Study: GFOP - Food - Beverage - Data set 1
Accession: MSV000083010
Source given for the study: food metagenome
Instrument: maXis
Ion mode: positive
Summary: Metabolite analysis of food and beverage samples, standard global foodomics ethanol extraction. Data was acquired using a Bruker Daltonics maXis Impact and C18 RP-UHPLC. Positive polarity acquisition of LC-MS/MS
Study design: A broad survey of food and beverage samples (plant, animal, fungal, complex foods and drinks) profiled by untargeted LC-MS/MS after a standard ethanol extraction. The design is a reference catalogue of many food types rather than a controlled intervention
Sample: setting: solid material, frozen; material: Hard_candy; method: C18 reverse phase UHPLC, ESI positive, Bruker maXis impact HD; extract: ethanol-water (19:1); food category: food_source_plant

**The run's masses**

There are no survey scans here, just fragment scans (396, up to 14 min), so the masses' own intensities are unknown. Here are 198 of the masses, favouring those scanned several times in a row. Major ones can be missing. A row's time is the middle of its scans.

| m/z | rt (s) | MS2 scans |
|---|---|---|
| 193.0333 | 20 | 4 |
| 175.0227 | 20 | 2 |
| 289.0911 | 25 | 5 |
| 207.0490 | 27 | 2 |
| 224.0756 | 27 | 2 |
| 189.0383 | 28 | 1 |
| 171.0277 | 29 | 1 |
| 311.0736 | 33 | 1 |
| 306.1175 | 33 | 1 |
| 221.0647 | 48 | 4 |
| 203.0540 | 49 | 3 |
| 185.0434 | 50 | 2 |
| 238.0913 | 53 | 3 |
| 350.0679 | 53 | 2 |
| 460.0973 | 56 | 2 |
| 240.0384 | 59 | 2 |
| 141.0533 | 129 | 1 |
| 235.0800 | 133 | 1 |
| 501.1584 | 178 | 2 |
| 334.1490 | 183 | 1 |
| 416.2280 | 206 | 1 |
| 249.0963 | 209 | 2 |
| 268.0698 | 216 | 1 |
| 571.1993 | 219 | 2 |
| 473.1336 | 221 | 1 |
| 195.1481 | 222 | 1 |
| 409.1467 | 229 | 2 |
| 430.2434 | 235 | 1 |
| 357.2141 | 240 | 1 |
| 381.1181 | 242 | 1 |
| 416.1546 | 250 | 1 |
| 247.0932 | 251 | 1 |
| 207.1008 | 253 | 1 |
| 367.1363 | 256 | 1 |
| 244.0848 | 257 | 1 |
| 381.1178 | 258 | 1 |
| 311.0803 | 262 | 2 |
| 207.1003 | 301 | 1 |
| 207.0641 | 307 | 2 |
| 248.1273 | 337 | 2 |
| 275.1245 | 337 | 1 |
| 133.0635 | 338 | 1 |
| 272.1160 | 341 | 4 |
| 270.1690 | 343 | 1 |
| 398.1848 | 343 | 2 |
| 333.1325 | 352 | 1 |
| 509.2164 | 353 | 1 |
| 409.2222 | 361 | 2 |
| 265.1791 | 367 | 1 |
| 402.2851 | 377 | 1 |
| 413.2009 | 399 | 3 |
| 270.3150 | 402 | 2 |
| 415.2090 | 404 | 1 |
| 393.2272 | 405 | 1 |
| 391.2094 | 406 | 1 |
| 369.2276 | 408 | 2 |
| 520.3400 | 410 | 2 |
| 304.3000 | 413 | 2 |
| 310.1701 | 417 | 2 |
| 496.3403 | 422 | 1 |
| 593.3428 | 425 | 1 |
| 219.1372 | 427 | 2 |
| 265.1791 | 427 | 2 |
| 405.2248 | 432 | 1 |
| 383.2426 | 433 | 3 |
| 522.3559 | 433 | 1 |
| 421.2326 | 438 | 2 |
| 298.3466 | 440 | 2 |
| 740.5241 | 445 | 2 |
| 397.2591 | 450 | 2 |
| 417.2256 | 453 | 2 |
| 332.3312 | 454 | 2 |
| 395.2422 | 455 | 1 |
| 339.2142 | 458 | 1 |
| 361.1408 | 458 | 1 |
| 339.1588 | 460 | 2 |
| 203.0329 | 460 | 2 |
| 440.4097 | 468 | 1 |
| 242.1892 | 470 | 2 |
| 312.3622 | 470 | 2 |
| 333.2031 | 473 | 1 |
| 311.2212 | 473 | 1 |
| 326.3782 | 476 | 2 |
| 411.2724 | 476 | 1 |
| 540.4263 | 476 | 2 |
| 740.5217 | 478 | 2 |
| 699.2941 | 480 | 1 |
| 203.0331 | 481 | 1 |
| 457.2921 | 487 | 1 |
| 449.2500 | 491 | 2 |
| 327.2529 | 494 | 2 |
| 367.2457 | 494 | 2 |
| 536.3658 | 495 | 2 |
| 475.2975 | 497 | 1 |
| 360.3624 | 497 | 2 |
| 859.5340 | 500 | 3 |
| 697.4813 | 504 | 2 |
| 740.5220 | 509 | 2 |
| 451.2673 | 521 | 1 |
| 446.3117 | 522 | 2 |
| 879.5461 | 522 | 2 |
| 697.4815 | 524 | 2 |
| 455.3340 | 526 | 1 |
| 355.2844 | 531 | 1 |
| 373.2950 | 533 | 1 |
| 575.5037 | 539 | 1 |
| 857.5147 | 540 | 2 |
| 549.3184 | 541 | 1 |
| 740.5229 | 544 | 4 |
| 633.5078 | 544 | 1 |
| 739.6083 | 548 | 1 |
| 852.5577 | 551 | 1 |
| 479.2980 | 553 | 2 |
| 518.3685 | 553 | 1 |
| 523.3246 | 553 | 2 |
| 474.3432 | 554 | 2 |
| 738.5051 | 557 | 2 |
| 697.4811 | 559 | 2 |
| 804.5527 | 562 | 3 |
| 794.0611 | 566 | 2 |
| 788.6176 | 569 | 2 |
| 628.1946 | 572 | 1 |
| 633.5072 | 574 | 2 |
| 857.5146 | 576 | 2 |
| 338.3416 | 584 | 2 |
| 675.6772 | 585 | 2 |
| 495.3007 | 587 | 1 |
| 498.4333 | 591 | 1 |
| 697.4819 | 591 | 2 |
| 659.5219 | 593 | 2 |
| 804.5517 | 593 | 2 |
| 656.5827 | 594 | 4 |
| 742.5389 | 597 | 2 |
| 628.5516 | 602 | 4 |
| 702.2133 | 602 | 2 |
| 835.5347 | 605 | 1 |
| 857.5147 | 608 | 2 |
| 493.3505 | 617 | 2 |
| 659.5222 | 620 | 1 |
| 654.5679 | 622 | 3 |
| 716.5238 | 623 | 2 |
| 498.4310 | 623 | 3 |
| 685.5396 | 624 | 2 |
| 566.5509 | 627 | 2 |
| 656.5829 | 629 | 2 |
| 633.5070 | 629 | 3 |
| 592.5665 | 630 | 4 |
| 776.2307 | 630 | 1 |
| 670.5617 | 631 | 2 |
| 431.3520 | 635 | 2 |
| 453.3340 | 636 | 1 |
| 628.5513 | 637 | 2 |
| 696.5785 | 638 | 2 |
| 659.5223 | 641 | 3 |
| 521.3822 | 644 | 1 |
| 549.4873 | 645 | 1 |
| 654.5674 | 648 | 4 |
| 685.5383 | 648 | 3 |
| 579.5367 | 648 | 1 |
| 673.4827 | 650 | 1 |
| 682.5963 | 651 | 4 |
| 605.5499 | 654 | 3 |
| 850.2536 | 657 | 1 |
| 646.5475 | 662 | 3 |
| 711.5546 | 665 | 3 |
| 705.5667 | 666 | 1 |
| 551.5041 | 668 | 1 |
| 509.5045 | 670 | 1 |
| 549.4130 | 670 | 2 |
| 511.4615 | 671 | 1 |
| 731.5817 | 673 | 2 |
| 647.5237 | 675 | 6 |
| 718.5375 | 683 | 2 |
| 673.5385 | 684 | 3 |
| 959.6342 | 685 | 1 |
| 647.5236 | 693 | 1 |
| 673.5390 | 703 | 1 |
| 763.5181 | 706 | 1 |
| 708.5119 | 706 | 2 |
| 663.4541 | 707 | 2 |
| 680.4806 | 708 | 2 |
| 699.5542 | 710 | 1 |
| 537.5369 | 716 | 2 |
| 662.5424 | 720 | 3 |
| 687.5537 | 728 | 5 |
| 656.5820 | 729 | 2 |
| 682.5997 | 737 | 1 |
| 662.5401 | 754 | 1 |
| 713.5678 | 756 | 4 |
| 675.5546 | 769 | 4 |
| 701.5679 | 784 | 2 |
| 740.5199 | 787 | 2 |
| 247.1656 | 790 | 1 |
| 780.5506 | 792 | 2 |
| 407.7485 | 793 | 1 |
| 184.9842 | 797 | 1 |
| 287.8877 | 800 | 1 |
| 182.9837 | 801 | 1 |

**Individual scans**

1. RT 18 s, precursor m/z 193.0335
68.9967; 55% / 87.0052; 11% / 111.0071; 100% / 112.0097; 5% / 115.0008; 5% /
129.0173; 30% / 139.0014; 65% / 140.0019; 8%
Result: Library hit: Citric acid; C6H8O7; [M+H]+; C(=O)(O)CC(O)(CC(=O)O)C(=O)O. Compound class: Organic acids and derivatives / Carboxylic acids and derivatives.
Peaks:
129.0173: C5H5O4+
115.0008: C4H3O4+
111.0071: C5H3O3+
68.9967: C3HO2+

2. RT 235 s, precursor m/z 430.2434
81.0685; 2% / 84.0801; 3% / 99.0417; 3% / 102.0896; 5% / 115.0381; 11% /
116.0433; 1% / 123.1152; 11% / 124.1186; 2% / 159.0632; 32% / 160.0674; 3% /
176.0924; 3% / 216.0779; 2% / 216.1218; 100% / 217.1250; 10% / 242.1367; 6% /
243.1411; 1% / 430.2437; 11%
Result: [M+H]+ of C21H35NO8, probably COC(=O)CCC(=O)OCCN1C(C)(C)CC(OC(=O)CCC(=O)OC)CC1(C)C. Confidence 0.78. Likely class: Carboxylic acids and derivatives.
Ranked candidates for C21H35NO8 [M+H]+:
0.78 COC(=O)CCC(=O)OCCN1C(C)(C)CC(OC(=O)CCC(=O)OC)CC1(C)C
0.22 other
Peaks:
430.2437: C21H36NO8+ precursor
242.1367: C12H20NO4+
216.1218: C10H18NO4+
159.0632: C7H11O4+ (*CCOC(=O)CCC(=O)OC)
123.1152: C9H15+
115.0381: C5H7O3+ (*C(=O)CCC(=O)OC)
102.0896: C5H12NO+

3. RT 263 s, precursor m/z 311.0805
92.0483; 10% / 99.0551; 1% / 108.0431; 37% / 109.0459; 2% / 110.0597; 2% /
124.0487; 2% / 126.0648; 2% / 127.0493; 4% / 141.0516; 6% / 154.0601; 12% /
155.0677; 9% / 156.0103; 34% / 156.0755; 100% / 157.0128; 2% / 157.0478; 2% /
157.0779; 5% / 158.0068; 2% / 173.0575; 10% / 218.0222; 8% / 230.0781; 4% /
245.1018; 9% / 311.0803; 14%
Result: [M+H]+ of C12H14N4O4S, probably Sulfadimethoxine, COc1cc(NS(=O)(=O)c2ccc(N)cc2)nc(OC)n1. Confidence 0.79. Likely class: Benzene and substituted derivatives.
Ranked candidates for C12H14N4O4S [M+H]+:
0.79 Sulfadimethoxine, COc1cc(NS(=O)(=O)c2ccc(N)cc2)nc(OC)n1
0.09 sulphamoprine, COc1cc(OC)nc(NS(=O)(=O)c2ccc(N)cc2)n1
0.05 Sulfadoxine, COc1ncnc(NS(=O)(=O)c2ccc(N)cc2)c1OC
0.07 other
Peaks:
311.0803: C12H15N4O4S+ precursor
245.1018: C12H13N4O2+
218.0222: C6H8N3O4S+ (*S(=O)(=O)Nc1cc(OC)nc(OC)n1)
156.0755: C6H10N3O2+ (*Nc1cc(OC)nc(OC)n1)
156.0103: C6H6NO2S+ (*S(=O)(=O)c1ccc(N)cc1)
154.0601: C6H8N3O2+ (*Nc1cc(OC)nc(OC)n1)
127.0493: C5H7N2O2+
108.0431: C6H6NO+
92.0483: C6H6N+ (*c1ccc(N)cc1)

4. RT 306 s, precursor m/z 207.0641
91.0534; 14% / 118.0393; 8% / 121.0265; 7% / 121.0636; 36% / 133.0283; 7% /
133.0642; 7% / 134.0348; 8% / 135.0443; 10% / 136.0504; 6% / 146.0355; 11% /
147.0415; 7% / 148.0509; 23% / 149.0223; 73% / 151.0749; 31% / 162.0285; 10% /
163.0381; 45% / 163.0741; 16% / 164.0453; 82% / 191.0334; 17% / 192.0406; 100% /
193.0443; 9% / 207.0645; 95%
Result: Citropten, C11H10O4, [M+H]+, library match (level 2). SMILES COc1cc(OC)c2ccc(=O)oc2c1. Class: Phenylpropanoids and polyketides / Coumarins and derivatives.
Peaks:
207.0645: C11H11O4+ precursor
192.0406: C10H8O4+•
191.0334: C10H7O4+
164.0453: C9H8O3+•
163.0741: C10H11O2+
163.0381: C9H7O3+
151.0749: C9H11O2+
149.0223: C8H5O3+
148.0509: C9H8O2+•
146.0355: C9H6O2+•
133.0642: C9H9O+
121.0636: C8H9O+
121.0265: C7H5O2+

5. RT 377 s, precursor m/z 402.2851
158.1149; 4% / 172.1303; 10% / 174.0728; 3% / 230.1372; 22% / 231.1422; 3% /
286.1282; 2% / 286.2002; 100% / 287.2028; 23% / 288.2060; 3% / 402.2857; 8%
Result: [M+H]+ of C21H39NO6; best candidate, uncertain: butyl 3-[bis(3-butoxy-3-oxopropyl)amino]propanoate, CCCCOC(=O)CCN(CCC(=O)OCCCC)CCC(=O)OCCCC. Confidence 0.54.
Ranked candidates for C21H39NO6 [M+H]+:
0.54 butyl 3-[bis(3-butoxy-3-oxopropyl)amino]propanoate, CCCCOC(=O)CCN(CCC(=O)OCCCC)CCC(=O)OCCCC
0.09 CC(C)COC(=O)CCN(CCC(=O)OCC(C)C)CCC(=O)OCC(C)C
0.37 other
Peaks:
402.2857: C21H40NO6+ precursor
286.2002: C15H28NO4+
230.1372: C11H20NO4+

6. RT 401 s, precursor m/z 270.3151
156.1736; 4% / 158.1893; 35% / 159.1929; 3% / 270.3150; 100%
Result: [M]+ of C18H40N, probably Dimethyldioctylammonium, CCCCCCCC[N+](C)(C)CCCCCCCC. Confidence 0.83. Likely class: Organonitrogen compounds.
Ranked candidates for C18H40N [M]+:
0.83 Dimethyldioctylammonium, CCCCCCCC[N+](C)(C)CCCCCCCC
0.17 other
Peaks:
270.3150: C18H40N+ precursor
158.1893: C10H24N+
156.1736: C10H22N+

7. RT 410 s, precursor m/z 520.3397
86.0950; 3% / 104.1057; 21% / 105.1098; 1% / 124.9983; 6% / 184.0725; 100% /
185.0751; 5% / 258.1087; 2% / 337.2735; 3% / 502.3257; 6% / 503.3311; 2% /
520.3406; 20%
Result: LPC 18:2, C26H50NO7P, [M+H]+; lysophosphatidylcholine by its class-specific fragments.
Peaks:
520.3406: C26H51NO7P+ precursor
502.3257: C26H49NO6P+
184.0725: C5H15NO4P+
124.9983: C2H6O4P+
104.1057: C5H14NO+

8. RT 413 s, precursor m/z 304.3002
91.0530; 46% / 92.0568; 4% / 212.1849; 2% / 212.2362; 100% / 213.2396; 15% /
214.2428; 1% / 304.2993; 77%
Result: Benzododecinium, CCCCCCCCCCCC[N+](C)(C)Cc1ccccc1 or a close isomer (C21H38N, [M]+). Confidence 0.97. Likely class: Benzene and substituted derivatives.
Peaks:
304.2993: C21H38N+ precursor
212.2362: C14H30N+
91.0530: C7H7+

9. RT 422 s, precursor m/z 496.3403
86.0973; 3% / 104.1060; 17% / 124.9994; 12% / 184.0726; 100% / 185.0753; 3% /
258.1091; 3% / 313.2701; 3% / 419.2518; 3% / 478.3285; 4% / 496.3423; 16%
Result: Fragments are those of a lysophosphatidylcholine. Mass fits LPC 16:0, C24H50NO7P, as [M+H]+.
Peaks:
184.0726: C5H15NO4P+
124.9994: C2H6O4P+
104.1060: C5H14NO+

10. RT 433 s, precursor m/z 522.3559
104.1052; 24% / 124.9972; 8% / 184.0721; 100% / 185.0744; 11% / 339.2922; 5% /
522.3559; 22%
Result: lysophosphatidylcholine; LPC 18:1; C26H52NO7P; [M+H]+.
Peaks:
522.3559: C26H53NO7P+ precursor
184.0721: C5H15NO4P+
104.1052: C5H14NO+

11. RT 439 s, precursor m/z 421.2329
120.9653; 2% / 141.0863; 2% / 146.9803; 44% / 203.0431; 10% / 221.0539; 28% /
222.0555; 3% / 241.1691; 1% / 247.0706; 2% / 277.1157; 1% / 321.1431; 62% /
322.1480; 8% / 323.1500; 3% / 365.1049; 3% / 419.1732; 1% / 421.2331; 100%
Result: Neutral formula C18H39O7P ([M+Na]+); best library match Tri(butoxyethyl)phosphate, SMILES CCCCOCCOP(=O)(OCCOCCCC)OCCOCCCC. Regioisomers cannot be ruled out by MS2. Belongs to Organic phosphoric acids and derivatives.
Peaks:
421.2331: C18H39NaO7P+ precursor
203.0431: C6H13NaO4P+
146.9803: C2H5NaO4P+
141.0863: C6H14NaO2+

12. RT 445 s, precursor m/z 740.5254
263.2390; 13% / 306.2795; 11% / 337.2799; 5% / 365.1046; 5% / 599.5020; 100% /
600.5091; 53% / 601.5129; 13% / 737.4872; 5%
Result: PE 36:4, C41H74NO8P, [M+H]+; phosphatidylethanolamine by its class-specific fragments.
Peaks:
600.5091: C35H71NO4P+

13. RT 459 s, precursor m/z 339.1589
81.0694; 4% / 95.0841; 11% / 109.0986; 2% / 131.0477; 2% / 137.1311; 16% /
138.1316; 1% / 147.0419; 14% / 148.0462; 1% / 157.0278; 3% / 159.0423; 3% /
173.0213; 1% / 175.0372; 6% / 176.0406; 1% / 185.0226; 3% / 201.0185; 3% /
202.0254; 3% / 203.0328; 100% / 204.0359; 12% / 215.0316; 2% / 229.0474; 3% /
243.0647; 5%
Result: Likely 8-geranyloxypsoralen, CC(C)=CCCC(C)=CCOc1c2occc2cc2ccc(=O)oc12 or a close isomer (C21H22O4, [M+H]+). Confidence 0.71. Likely class: Coumarins and derivatives.
Ranked candidates for C21H22O4 [M+H]+:
0.26 8-geranyloxypsoralen, CC(C)=CCCC(C)=CCOc1c2occc2cc2ccc(=O)oc12
0.08 CC1=C(COc2c3occc3cc3ccc(=O)oc23)CC(C)(C)CC1
0.66 other
Peaks:
203.0328: C11H7O4+
175.0372: C10H7O3+
147.0419: C9H7O2+
137.1311: C10H17+
95.0841: C7H11+
81.0694: C6H9+

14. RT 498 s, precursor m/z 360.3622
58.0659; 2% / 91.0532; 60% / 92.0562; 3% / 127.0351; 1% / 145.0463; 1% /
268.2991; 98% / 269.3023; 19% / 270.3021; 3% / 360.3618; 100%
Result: Cetalkonium, CCCCCCCCCCCCCCCC[N+](C)(C)Cc1ccccc1 or a close isomer (C25H46N, [M]+). Confidence 0.97. Likely class: Benzene and substituted derivatives.
Peaks:
360.3618: C25H46N+ precursor
268.2991: C18H38N+
91.0532: C7H7+

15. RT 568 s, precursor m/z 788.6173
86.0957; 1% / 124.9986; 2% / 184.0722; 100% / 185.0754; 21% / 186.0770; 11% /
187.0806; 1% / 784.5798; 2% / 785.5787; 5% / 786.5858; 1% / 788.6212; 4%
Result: Lipid: PC 36:1 (C44H86NO8P, [M+H]+). Only the total of carbons and double bonds is known.
Peaks:
184.0722: C5H15NO4P+

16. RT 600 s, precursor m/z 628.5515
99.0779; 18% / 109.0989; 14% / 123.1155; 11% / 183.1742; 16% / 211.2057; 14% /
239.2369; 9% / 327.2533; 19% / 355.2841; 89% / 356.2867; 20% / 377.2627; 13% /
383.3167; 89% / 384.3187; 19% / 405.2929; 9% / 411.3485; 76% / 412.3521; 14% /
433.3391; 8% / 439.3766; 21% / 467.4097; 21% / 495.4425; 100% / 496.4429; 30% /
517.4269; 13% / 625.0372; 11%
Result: Level 3: TG 34:0 | C37H70O6 | [M+NH4]+.
Peaks:
439.3766: C27H51O4+
327.2533: C22H33NO+•
123.1155: C9H15+

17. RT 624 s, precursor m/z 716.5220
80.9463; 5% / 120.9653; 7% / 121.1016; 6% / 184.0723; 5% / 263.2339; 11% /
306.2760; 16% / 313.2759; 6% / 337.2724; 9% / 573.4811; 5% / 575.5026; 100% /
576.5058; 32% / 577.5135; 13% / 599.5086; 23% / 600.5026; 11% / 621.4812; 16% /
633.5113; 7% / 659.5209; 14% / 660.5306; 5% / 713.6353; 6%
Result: Level 3: PE 34:2 | C39H74NO8P | [M+H]+.
Peaks:
621.4812: C34H70O7P+
600.5026: C35H71NO4P+
599.5086: C36H72O4P+
577.5135: C37H69O4+
573.4811: C37H65O4+
306.2760: C20H36NO+
263.2339: C18H31O+

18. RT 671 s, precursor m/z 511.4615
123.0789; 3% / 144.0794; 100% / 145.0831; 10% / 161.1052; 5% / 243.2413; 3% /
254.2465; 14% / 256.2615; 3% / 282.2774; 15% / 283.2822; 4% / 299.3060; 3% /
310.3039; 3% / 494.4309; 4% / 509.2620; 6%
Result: Likely tryptamine-C24:0, CCCCCCCCCCCCCCCCCCCCCCCC(=O)NCCc1c[nH]c2ccccc12 or a close isomer (C34H58N2O, [M+H]+). Confidence 0.73. Likely class: Indoles and derivatives.
Peaks:
282.2774: C18H36NO+
254.2465: C16H32NO+
161.1052: C10H13N2+
144.0794: C10H10N+

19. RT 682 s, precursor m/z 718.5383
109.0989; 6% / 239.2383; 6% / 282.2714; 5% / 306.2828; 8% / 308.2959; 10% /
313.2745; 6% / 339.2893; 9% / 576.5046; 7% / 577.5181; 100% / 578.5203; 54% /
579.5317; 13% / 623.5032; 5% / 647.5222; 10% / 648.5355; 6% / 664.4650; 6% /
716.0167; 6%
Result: Level 3: PE 34:1 | C39H76NO8P | [M+H]+.
Peaks:
579.5317: C37H71O4+
578.5203: C33H73NO4P+
576.5046: C33H71NO4P+

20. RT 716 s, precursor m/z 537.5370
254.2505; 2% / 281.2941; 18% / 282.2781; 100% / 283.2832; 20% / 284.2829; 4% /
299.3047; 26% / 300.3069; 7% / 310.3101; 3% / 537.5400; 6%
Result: Tentatively N-[2-(hexadecanoylamino)ethyl]hexadecanamide, CCCCCCCCCCCCCCCC(=O)NCCNC(=O)CCCCCCCCCCCCCCC or a related isomer (C34H68N2O2, [M+H]+). Confidence 0.68. Likely class: Fatty Acyls.
Peaks:
299.3047: C18H39N2O+
282.2781: C18H36NO+
281.2941: C18H37N2+

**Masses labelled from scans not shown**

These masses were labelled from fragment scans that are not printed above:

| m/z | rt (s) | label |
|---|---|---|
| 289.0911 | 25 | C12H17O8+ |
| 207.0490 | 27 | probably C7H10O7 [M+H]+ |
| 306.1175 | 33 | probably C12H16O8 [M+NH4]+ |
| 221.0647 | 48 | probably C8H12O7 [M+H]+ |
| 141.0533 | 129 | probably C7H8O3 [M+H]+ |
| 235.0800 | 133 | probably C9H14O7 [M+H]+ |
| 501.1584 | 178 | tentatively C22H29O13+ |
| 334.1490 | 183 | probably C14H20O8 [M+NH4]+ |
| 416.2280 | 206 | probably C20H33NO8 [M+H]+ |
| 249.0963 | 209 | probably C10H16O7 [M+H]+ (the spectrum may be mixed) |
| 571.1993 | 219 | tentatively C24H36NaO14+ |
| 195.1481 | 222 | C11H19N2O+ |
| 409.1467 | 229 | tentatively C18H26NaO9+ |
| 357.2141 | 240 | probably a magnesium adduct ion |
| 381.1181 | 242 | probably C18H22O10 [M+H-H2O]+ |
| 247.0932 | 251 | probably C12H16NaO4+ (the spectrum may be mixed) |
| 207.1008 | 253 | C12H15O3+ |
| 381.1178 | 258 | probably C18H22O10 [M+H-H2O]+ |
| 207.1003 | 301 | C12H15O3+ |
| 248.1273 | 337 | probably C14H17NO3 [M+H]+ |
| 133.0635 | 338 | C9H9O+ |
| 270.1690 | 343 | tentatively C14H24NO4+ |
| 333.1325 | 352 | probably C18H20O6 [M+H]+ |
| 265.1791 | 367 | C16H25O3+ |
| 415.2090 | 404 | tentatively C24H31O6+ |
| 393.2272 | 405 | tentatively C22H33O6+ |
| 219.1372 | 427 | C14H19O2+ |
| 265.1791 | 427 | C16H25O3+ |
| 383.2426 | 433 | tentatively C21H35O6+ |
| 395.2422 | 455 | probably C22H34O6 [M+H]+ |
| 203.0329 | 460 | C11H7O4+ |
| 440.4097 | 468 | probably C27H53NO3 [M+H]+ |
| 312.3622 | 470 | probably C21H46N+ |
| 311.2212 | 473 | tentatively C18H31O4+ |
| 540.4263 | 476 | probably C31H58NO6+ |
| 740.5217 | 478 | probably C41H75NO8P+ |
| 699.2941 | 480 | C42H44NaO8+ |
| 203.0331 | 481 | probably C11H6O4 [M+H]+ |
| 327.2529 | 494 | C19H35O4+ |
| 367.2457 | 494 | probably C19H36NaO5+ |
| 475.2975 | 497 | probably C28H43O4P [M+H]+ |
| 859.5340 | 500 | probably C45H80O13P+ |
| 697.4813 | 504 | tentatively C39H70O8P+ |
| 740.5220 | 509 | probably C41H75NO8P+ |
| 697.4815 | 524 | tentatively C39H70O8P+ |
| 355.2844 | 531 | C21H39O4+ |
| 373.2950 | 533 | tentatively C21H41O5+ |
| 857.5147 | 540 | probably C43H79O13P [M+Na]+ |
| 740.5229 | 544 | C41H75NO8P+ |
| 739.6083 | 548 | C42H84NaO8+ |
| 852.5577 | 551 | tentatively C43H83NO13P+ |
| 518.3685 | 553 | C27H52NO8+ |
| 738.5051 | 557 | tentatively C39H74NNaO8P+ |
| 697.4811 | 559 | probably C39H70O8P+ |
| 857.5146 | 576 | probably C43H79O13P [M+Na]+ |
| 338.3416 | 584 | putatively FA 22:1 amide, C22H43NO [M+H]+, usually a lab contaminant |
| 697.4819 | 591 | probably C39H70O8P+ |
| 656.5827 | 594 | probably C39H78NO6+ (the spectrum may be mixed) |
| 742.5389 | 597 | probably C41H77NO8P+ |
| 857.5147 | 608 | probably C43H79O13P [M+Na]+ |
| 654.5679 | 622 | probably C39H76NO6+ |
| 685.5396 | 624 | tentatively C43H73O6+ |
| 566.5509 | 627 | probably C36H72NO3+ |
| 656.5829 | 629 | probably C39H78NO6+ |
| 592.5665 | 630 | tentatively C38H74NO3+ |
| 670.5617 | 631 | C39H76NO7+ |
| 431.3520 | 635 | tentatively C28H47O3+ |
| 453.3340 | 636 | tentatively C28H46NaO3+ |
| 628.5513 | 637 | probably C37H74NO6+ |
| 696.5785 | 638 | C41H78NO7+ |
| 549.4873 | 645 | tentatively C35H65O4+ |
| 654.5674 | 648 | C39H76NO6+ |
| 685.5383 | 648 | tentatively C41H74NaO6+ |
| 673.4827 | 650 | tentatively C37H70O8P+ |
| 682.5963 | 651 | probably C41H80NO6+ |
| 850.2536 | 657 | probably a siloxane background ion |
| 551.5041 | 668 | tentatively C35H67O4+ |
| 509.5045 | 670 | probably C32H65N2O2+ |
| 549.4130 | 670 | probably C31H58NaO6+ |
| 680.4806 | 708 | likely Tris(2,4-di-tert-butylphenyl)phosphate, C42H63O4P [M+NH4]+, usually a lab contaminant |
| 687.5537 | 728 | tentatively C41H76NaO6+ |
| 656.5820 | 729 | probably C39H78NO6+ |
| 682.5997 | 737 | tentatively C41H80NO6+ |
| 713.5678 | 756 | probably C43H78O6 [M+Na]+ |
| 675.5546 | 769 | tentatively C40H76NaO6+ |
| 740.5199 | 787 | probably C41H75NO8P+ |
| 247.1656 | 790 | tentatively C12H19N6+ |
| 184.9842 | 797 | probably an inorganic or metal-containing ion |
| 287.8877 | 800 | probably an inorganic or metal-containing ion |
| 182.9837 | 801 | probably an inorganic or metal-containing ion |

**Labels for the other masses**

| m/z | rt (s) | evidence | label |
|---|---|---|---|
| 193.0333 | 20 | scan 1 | putatively Citric acid, C6H8O7 [M+H]+ |
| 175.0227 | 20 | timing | probably [M+H-H2O]+ of the molecule that gives 193.0333 (putatively Citric acid) |
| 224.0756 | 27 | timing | probably [M+NH4]+ of the molecule that gives 207.0490 (C7H10O7) |
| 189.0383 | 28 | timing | probably [M+H-H2O]+ of the molecule that gives 207.0490 (C7H10O7) |
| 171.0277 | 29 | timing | probably [M+H-2H2O]+ of the molecule that gives 207.0490 (C7H10O7) |
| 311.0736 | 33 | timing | probably [M+Na]+ of the molecule that gives 306.1175 (C12H16O8) |
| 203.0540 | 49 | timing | probably [M+H-H2O]+ of the molecule that gives 221.0647 (C8H12O7) |
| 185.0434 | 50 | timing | probably [M+H-2H2O]+ of the molecule that gives 221.0647 (C8H12O7) |
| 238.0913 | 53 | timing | probably [M+NH4]+ of the molecule that gives 221.0647 (C8H12O7) |
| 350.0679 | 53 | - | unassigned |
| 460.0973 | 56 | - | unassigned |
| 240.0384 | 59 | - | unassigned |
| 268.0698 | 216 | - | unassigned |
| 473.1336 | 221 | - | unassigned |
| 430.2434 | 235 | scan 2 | likely COC(=O)CCC(=O)OCCN1C(C)(C)CC(OC(=O)CCC(=O)OC)CC1(C)C, C21H35NO8 [M+H]+, usually a lab contaminant |
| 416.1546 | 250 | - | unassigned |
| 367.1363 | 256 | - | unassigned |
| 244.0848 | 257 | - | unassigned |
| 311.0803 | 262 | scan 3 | likely Sulfadimethoxine, C12H14N4O4S [M+H]+, often an added standard |
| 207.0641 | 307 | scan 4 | putatively Citropten, C11H10O4 [M+H]+ |
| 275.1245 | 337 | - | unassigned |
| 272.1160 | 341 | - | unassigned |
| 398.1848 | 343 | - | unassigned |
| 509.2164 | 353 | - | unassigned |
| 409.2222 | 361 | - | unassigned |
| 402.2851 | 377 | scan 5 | tentatively butyl 3-[bis(3-butoxy-3-oxopropyl)amino]propanoate, C21H39NO6 [M+H]+, usually a lab contaminant |
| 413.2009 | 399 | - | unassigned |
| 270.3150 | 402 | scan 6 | likely Dimethyldioctylammonium, C18H40N [M]+, usually a lab contaminant |
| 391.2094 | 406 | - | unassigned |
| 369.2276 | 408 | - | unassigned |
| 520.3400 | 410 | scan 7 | LPC 18:2, C26H50NO7P [M+H]+ |
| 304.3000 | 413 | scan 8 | Benzododecinium or an isomer, C21H38N [M]+, usually a lab contaminant |
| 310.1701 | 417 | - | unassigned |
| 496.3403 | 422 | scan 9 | LPC 16:0, C24H50NO7P [M+H]+ |
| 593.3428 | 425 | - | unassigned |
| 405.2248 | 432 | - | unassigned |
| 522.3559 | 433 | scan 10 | LPC 18:1, C26H52NO7P [M+H]+ |
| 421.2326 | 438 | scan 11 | putatively Tri(butoxyethyl)phosphate, C18H39O7P [M+Na]+, usually a lab contaminant |
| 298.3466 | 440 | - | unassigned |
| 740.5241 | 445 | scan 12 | PE 36:4, C41H74NO8P [M+H]+ |
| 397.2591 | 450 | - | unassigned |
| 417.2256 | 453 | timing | probably [M+Na]+ of the molecule that gives 395.2422 (C22H34O6) |
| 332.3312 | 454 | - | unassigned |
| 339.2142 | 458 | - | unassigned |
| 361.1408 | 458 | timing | probably [M+Na]+ of the molecule that gives 339.1588 (likely 8-geranyloxypsoralen or an isomer) |
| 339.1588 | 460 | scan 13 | likely 8-geranyloxypsoralen or an isomer, C21H22O4 [M+H]+ |
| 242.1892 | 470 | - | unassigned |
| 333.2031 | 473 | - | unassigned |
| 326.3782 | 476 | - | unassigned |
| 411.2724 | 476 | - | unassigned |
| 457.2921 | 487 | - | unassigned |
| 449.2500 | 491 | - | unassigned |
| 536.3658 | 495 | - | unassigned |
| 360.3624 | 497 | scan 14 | Cetalkonium or an isomer, C25H46N [M]+, usually a lab contaminant |
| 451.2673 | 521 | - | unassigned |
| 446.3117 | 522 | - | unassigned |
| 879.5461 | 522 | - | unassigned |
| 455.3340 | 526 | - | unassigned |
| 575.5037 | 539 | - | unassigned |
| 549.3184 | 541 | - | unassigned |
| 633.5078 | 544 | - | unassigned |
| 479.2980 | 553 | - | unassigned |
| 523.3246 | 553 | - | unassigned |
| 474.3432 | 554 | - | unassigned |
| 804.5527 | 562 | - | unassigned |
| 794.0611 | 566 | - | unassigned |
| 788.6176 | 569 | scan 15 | PC 36:1, C44H86NO8P [M+H]+ |
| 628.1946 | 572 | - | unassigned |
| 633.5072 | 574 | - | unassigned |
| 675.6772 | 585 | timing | probably [2M+H]+ of the molecule that gives 338.3416 (putatively FA 22:1 amide), usually a lab contaminant |
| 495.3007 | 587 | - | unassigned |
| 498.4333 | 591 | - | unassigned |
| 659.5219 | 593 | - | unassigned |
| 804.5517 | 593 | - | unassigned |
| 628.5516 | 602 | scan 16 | TG 34:0, C37H70O6 [M+NH4]+ |
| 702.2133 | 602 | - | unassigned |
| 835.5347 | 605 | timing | probably [M+H]+ of the molecule that gives 857.5147 (C43H79O13P) |
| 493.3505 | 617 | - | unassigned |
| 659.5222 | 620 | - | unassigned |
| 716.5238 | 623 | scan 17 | PE 34:2, C39H74NO8P [M+H]+ |
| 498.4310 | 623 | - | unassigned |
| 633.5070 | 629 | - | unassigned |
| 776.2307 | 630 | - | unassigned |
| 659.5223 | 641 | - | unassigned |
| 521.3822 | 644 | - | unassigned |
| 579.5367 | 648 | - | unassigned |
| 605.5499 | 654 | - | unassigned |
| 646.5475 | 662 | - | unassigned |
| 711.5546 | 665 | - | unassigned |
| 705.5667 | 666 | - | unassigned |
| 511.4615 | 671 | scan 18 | likely tryptamine-C24:0 or an isomer, C34H58N2O [M+H]+ |
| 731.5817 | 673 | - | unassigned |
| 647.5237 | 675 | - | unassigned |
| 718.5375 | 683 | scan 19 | PE 34:1, C39H76NO8P [M+H]+ |
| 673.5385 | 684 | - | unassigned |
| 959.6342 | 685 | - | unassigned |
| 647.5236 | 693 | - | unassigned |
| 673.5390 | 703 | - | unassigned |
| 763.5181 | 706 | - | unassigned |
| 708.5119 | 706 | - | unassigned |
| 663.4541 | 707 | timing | probably [M+H]+ of the molecule that gives 680.4806 (likely Tris(2,4-di-tert-butylphenyl)phosphate), usually a lab contaminant |
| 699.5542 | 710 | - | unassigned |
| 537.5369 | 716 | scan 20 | tentatively N-[2-(hexadecanoylamino)ethyl]hexadecanamide or an isomer, C34H68N2O2 [M+H]+, usually a lab contaminant |
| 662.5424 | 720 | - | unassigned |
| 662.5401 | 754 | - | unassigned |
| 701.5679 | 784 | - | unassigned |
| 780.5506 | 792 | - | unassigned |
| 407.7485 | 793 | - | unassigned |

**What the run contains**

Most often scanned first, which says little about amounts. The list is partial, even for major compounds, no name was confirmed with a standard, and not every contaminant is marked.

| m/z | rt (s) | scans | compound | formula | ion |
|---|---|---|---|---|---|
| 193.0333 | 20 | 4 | putatively Citric acid | C6H8O7 | [M+H]+ |
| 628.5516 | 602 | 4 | TG 34:0 | C37H70O6 | [M+NH4]+ |
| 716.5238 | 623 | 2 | PE 34:2 | C39H74NO8P | [M+H]+ |
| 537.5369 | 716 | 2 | tentatively N-[2-(hexadecanoylamino)ethyl]hexadecanamide or an isomer, usually a lab contaminant | C34H68N2O2 | [M+H]+ |
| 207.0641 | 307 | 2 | putatively Citropten | C11H10O4 | [M+H]+ |
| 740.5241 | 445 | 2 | PE 36:4 | C41H74NO8P | [M+H]+ |
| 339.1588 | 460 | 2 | likely 8-geranyloxypsoralen or an isomer | C21H22O4 | [M+H]+ |
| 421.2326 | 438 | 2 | putatively Tri(butoxyethyl)phosphate, usually a lab contaminant | C18H39O7P | [M+Na]+ |
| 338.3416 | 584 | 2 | putatively FA 22:1 amide, usually a lab contaminant | C22H43NO | [M+H]+ |
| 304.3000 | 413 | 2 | Benzododecinium or an isomer, usually a lab contaminant | C21H38N | [M]+ |
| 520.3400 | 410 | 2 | LPC 18:2 | C26H50NO7P | [M+H]+ |
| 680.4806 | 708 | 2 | likely Tris(2,4-di-tert-butylphenyl)phosphate, usually a lab contaminant | C42H63O4P | [M+NH4]+ |
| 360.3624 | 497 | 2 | Cetalkonium or an isomer, usually a lab contaminant | C25H46N | [M]+ |
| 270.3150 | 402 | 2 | likely Dimethyldioctylammonium, usually a lab contaminant | C18H40N | [M]+ |
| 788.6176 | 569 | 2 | PC 36:1 | C44H86NO8P | [M+H]+ |
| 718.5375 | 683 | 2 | PE 34:1 | C39H76NO8P | [M+H]+ |
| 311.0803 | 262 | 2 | likely Sulfadimethoxine, often an added standard | C12H14N4O4S | [M+H]+ |
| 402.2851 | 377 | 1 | tentatively butyl 3-[bis(3-butoxy-3-oxopropyl)amino]propanoate, usually a lab contaminant | C21H39NO6 | [M+H]+ |
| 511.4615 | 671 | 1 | likely tryptamine-C24:0 or an isomer | C34H58N2O | [M+H]+ |
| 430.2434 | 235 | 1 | likely COC(=O)CCC(=O)OCCN1C(C)(C)CC(OC(=O)CCC(=O)OC)CC1(C)C, usually a lab contaminant | C21H35NO8 | [M+H]+ |
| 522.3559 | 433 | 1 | LPC 18:1 | C26H52NO7P | [M+H]+ |
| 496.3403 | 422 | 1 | LPC 16:0 | C24H50NO7P | [M+H]+ |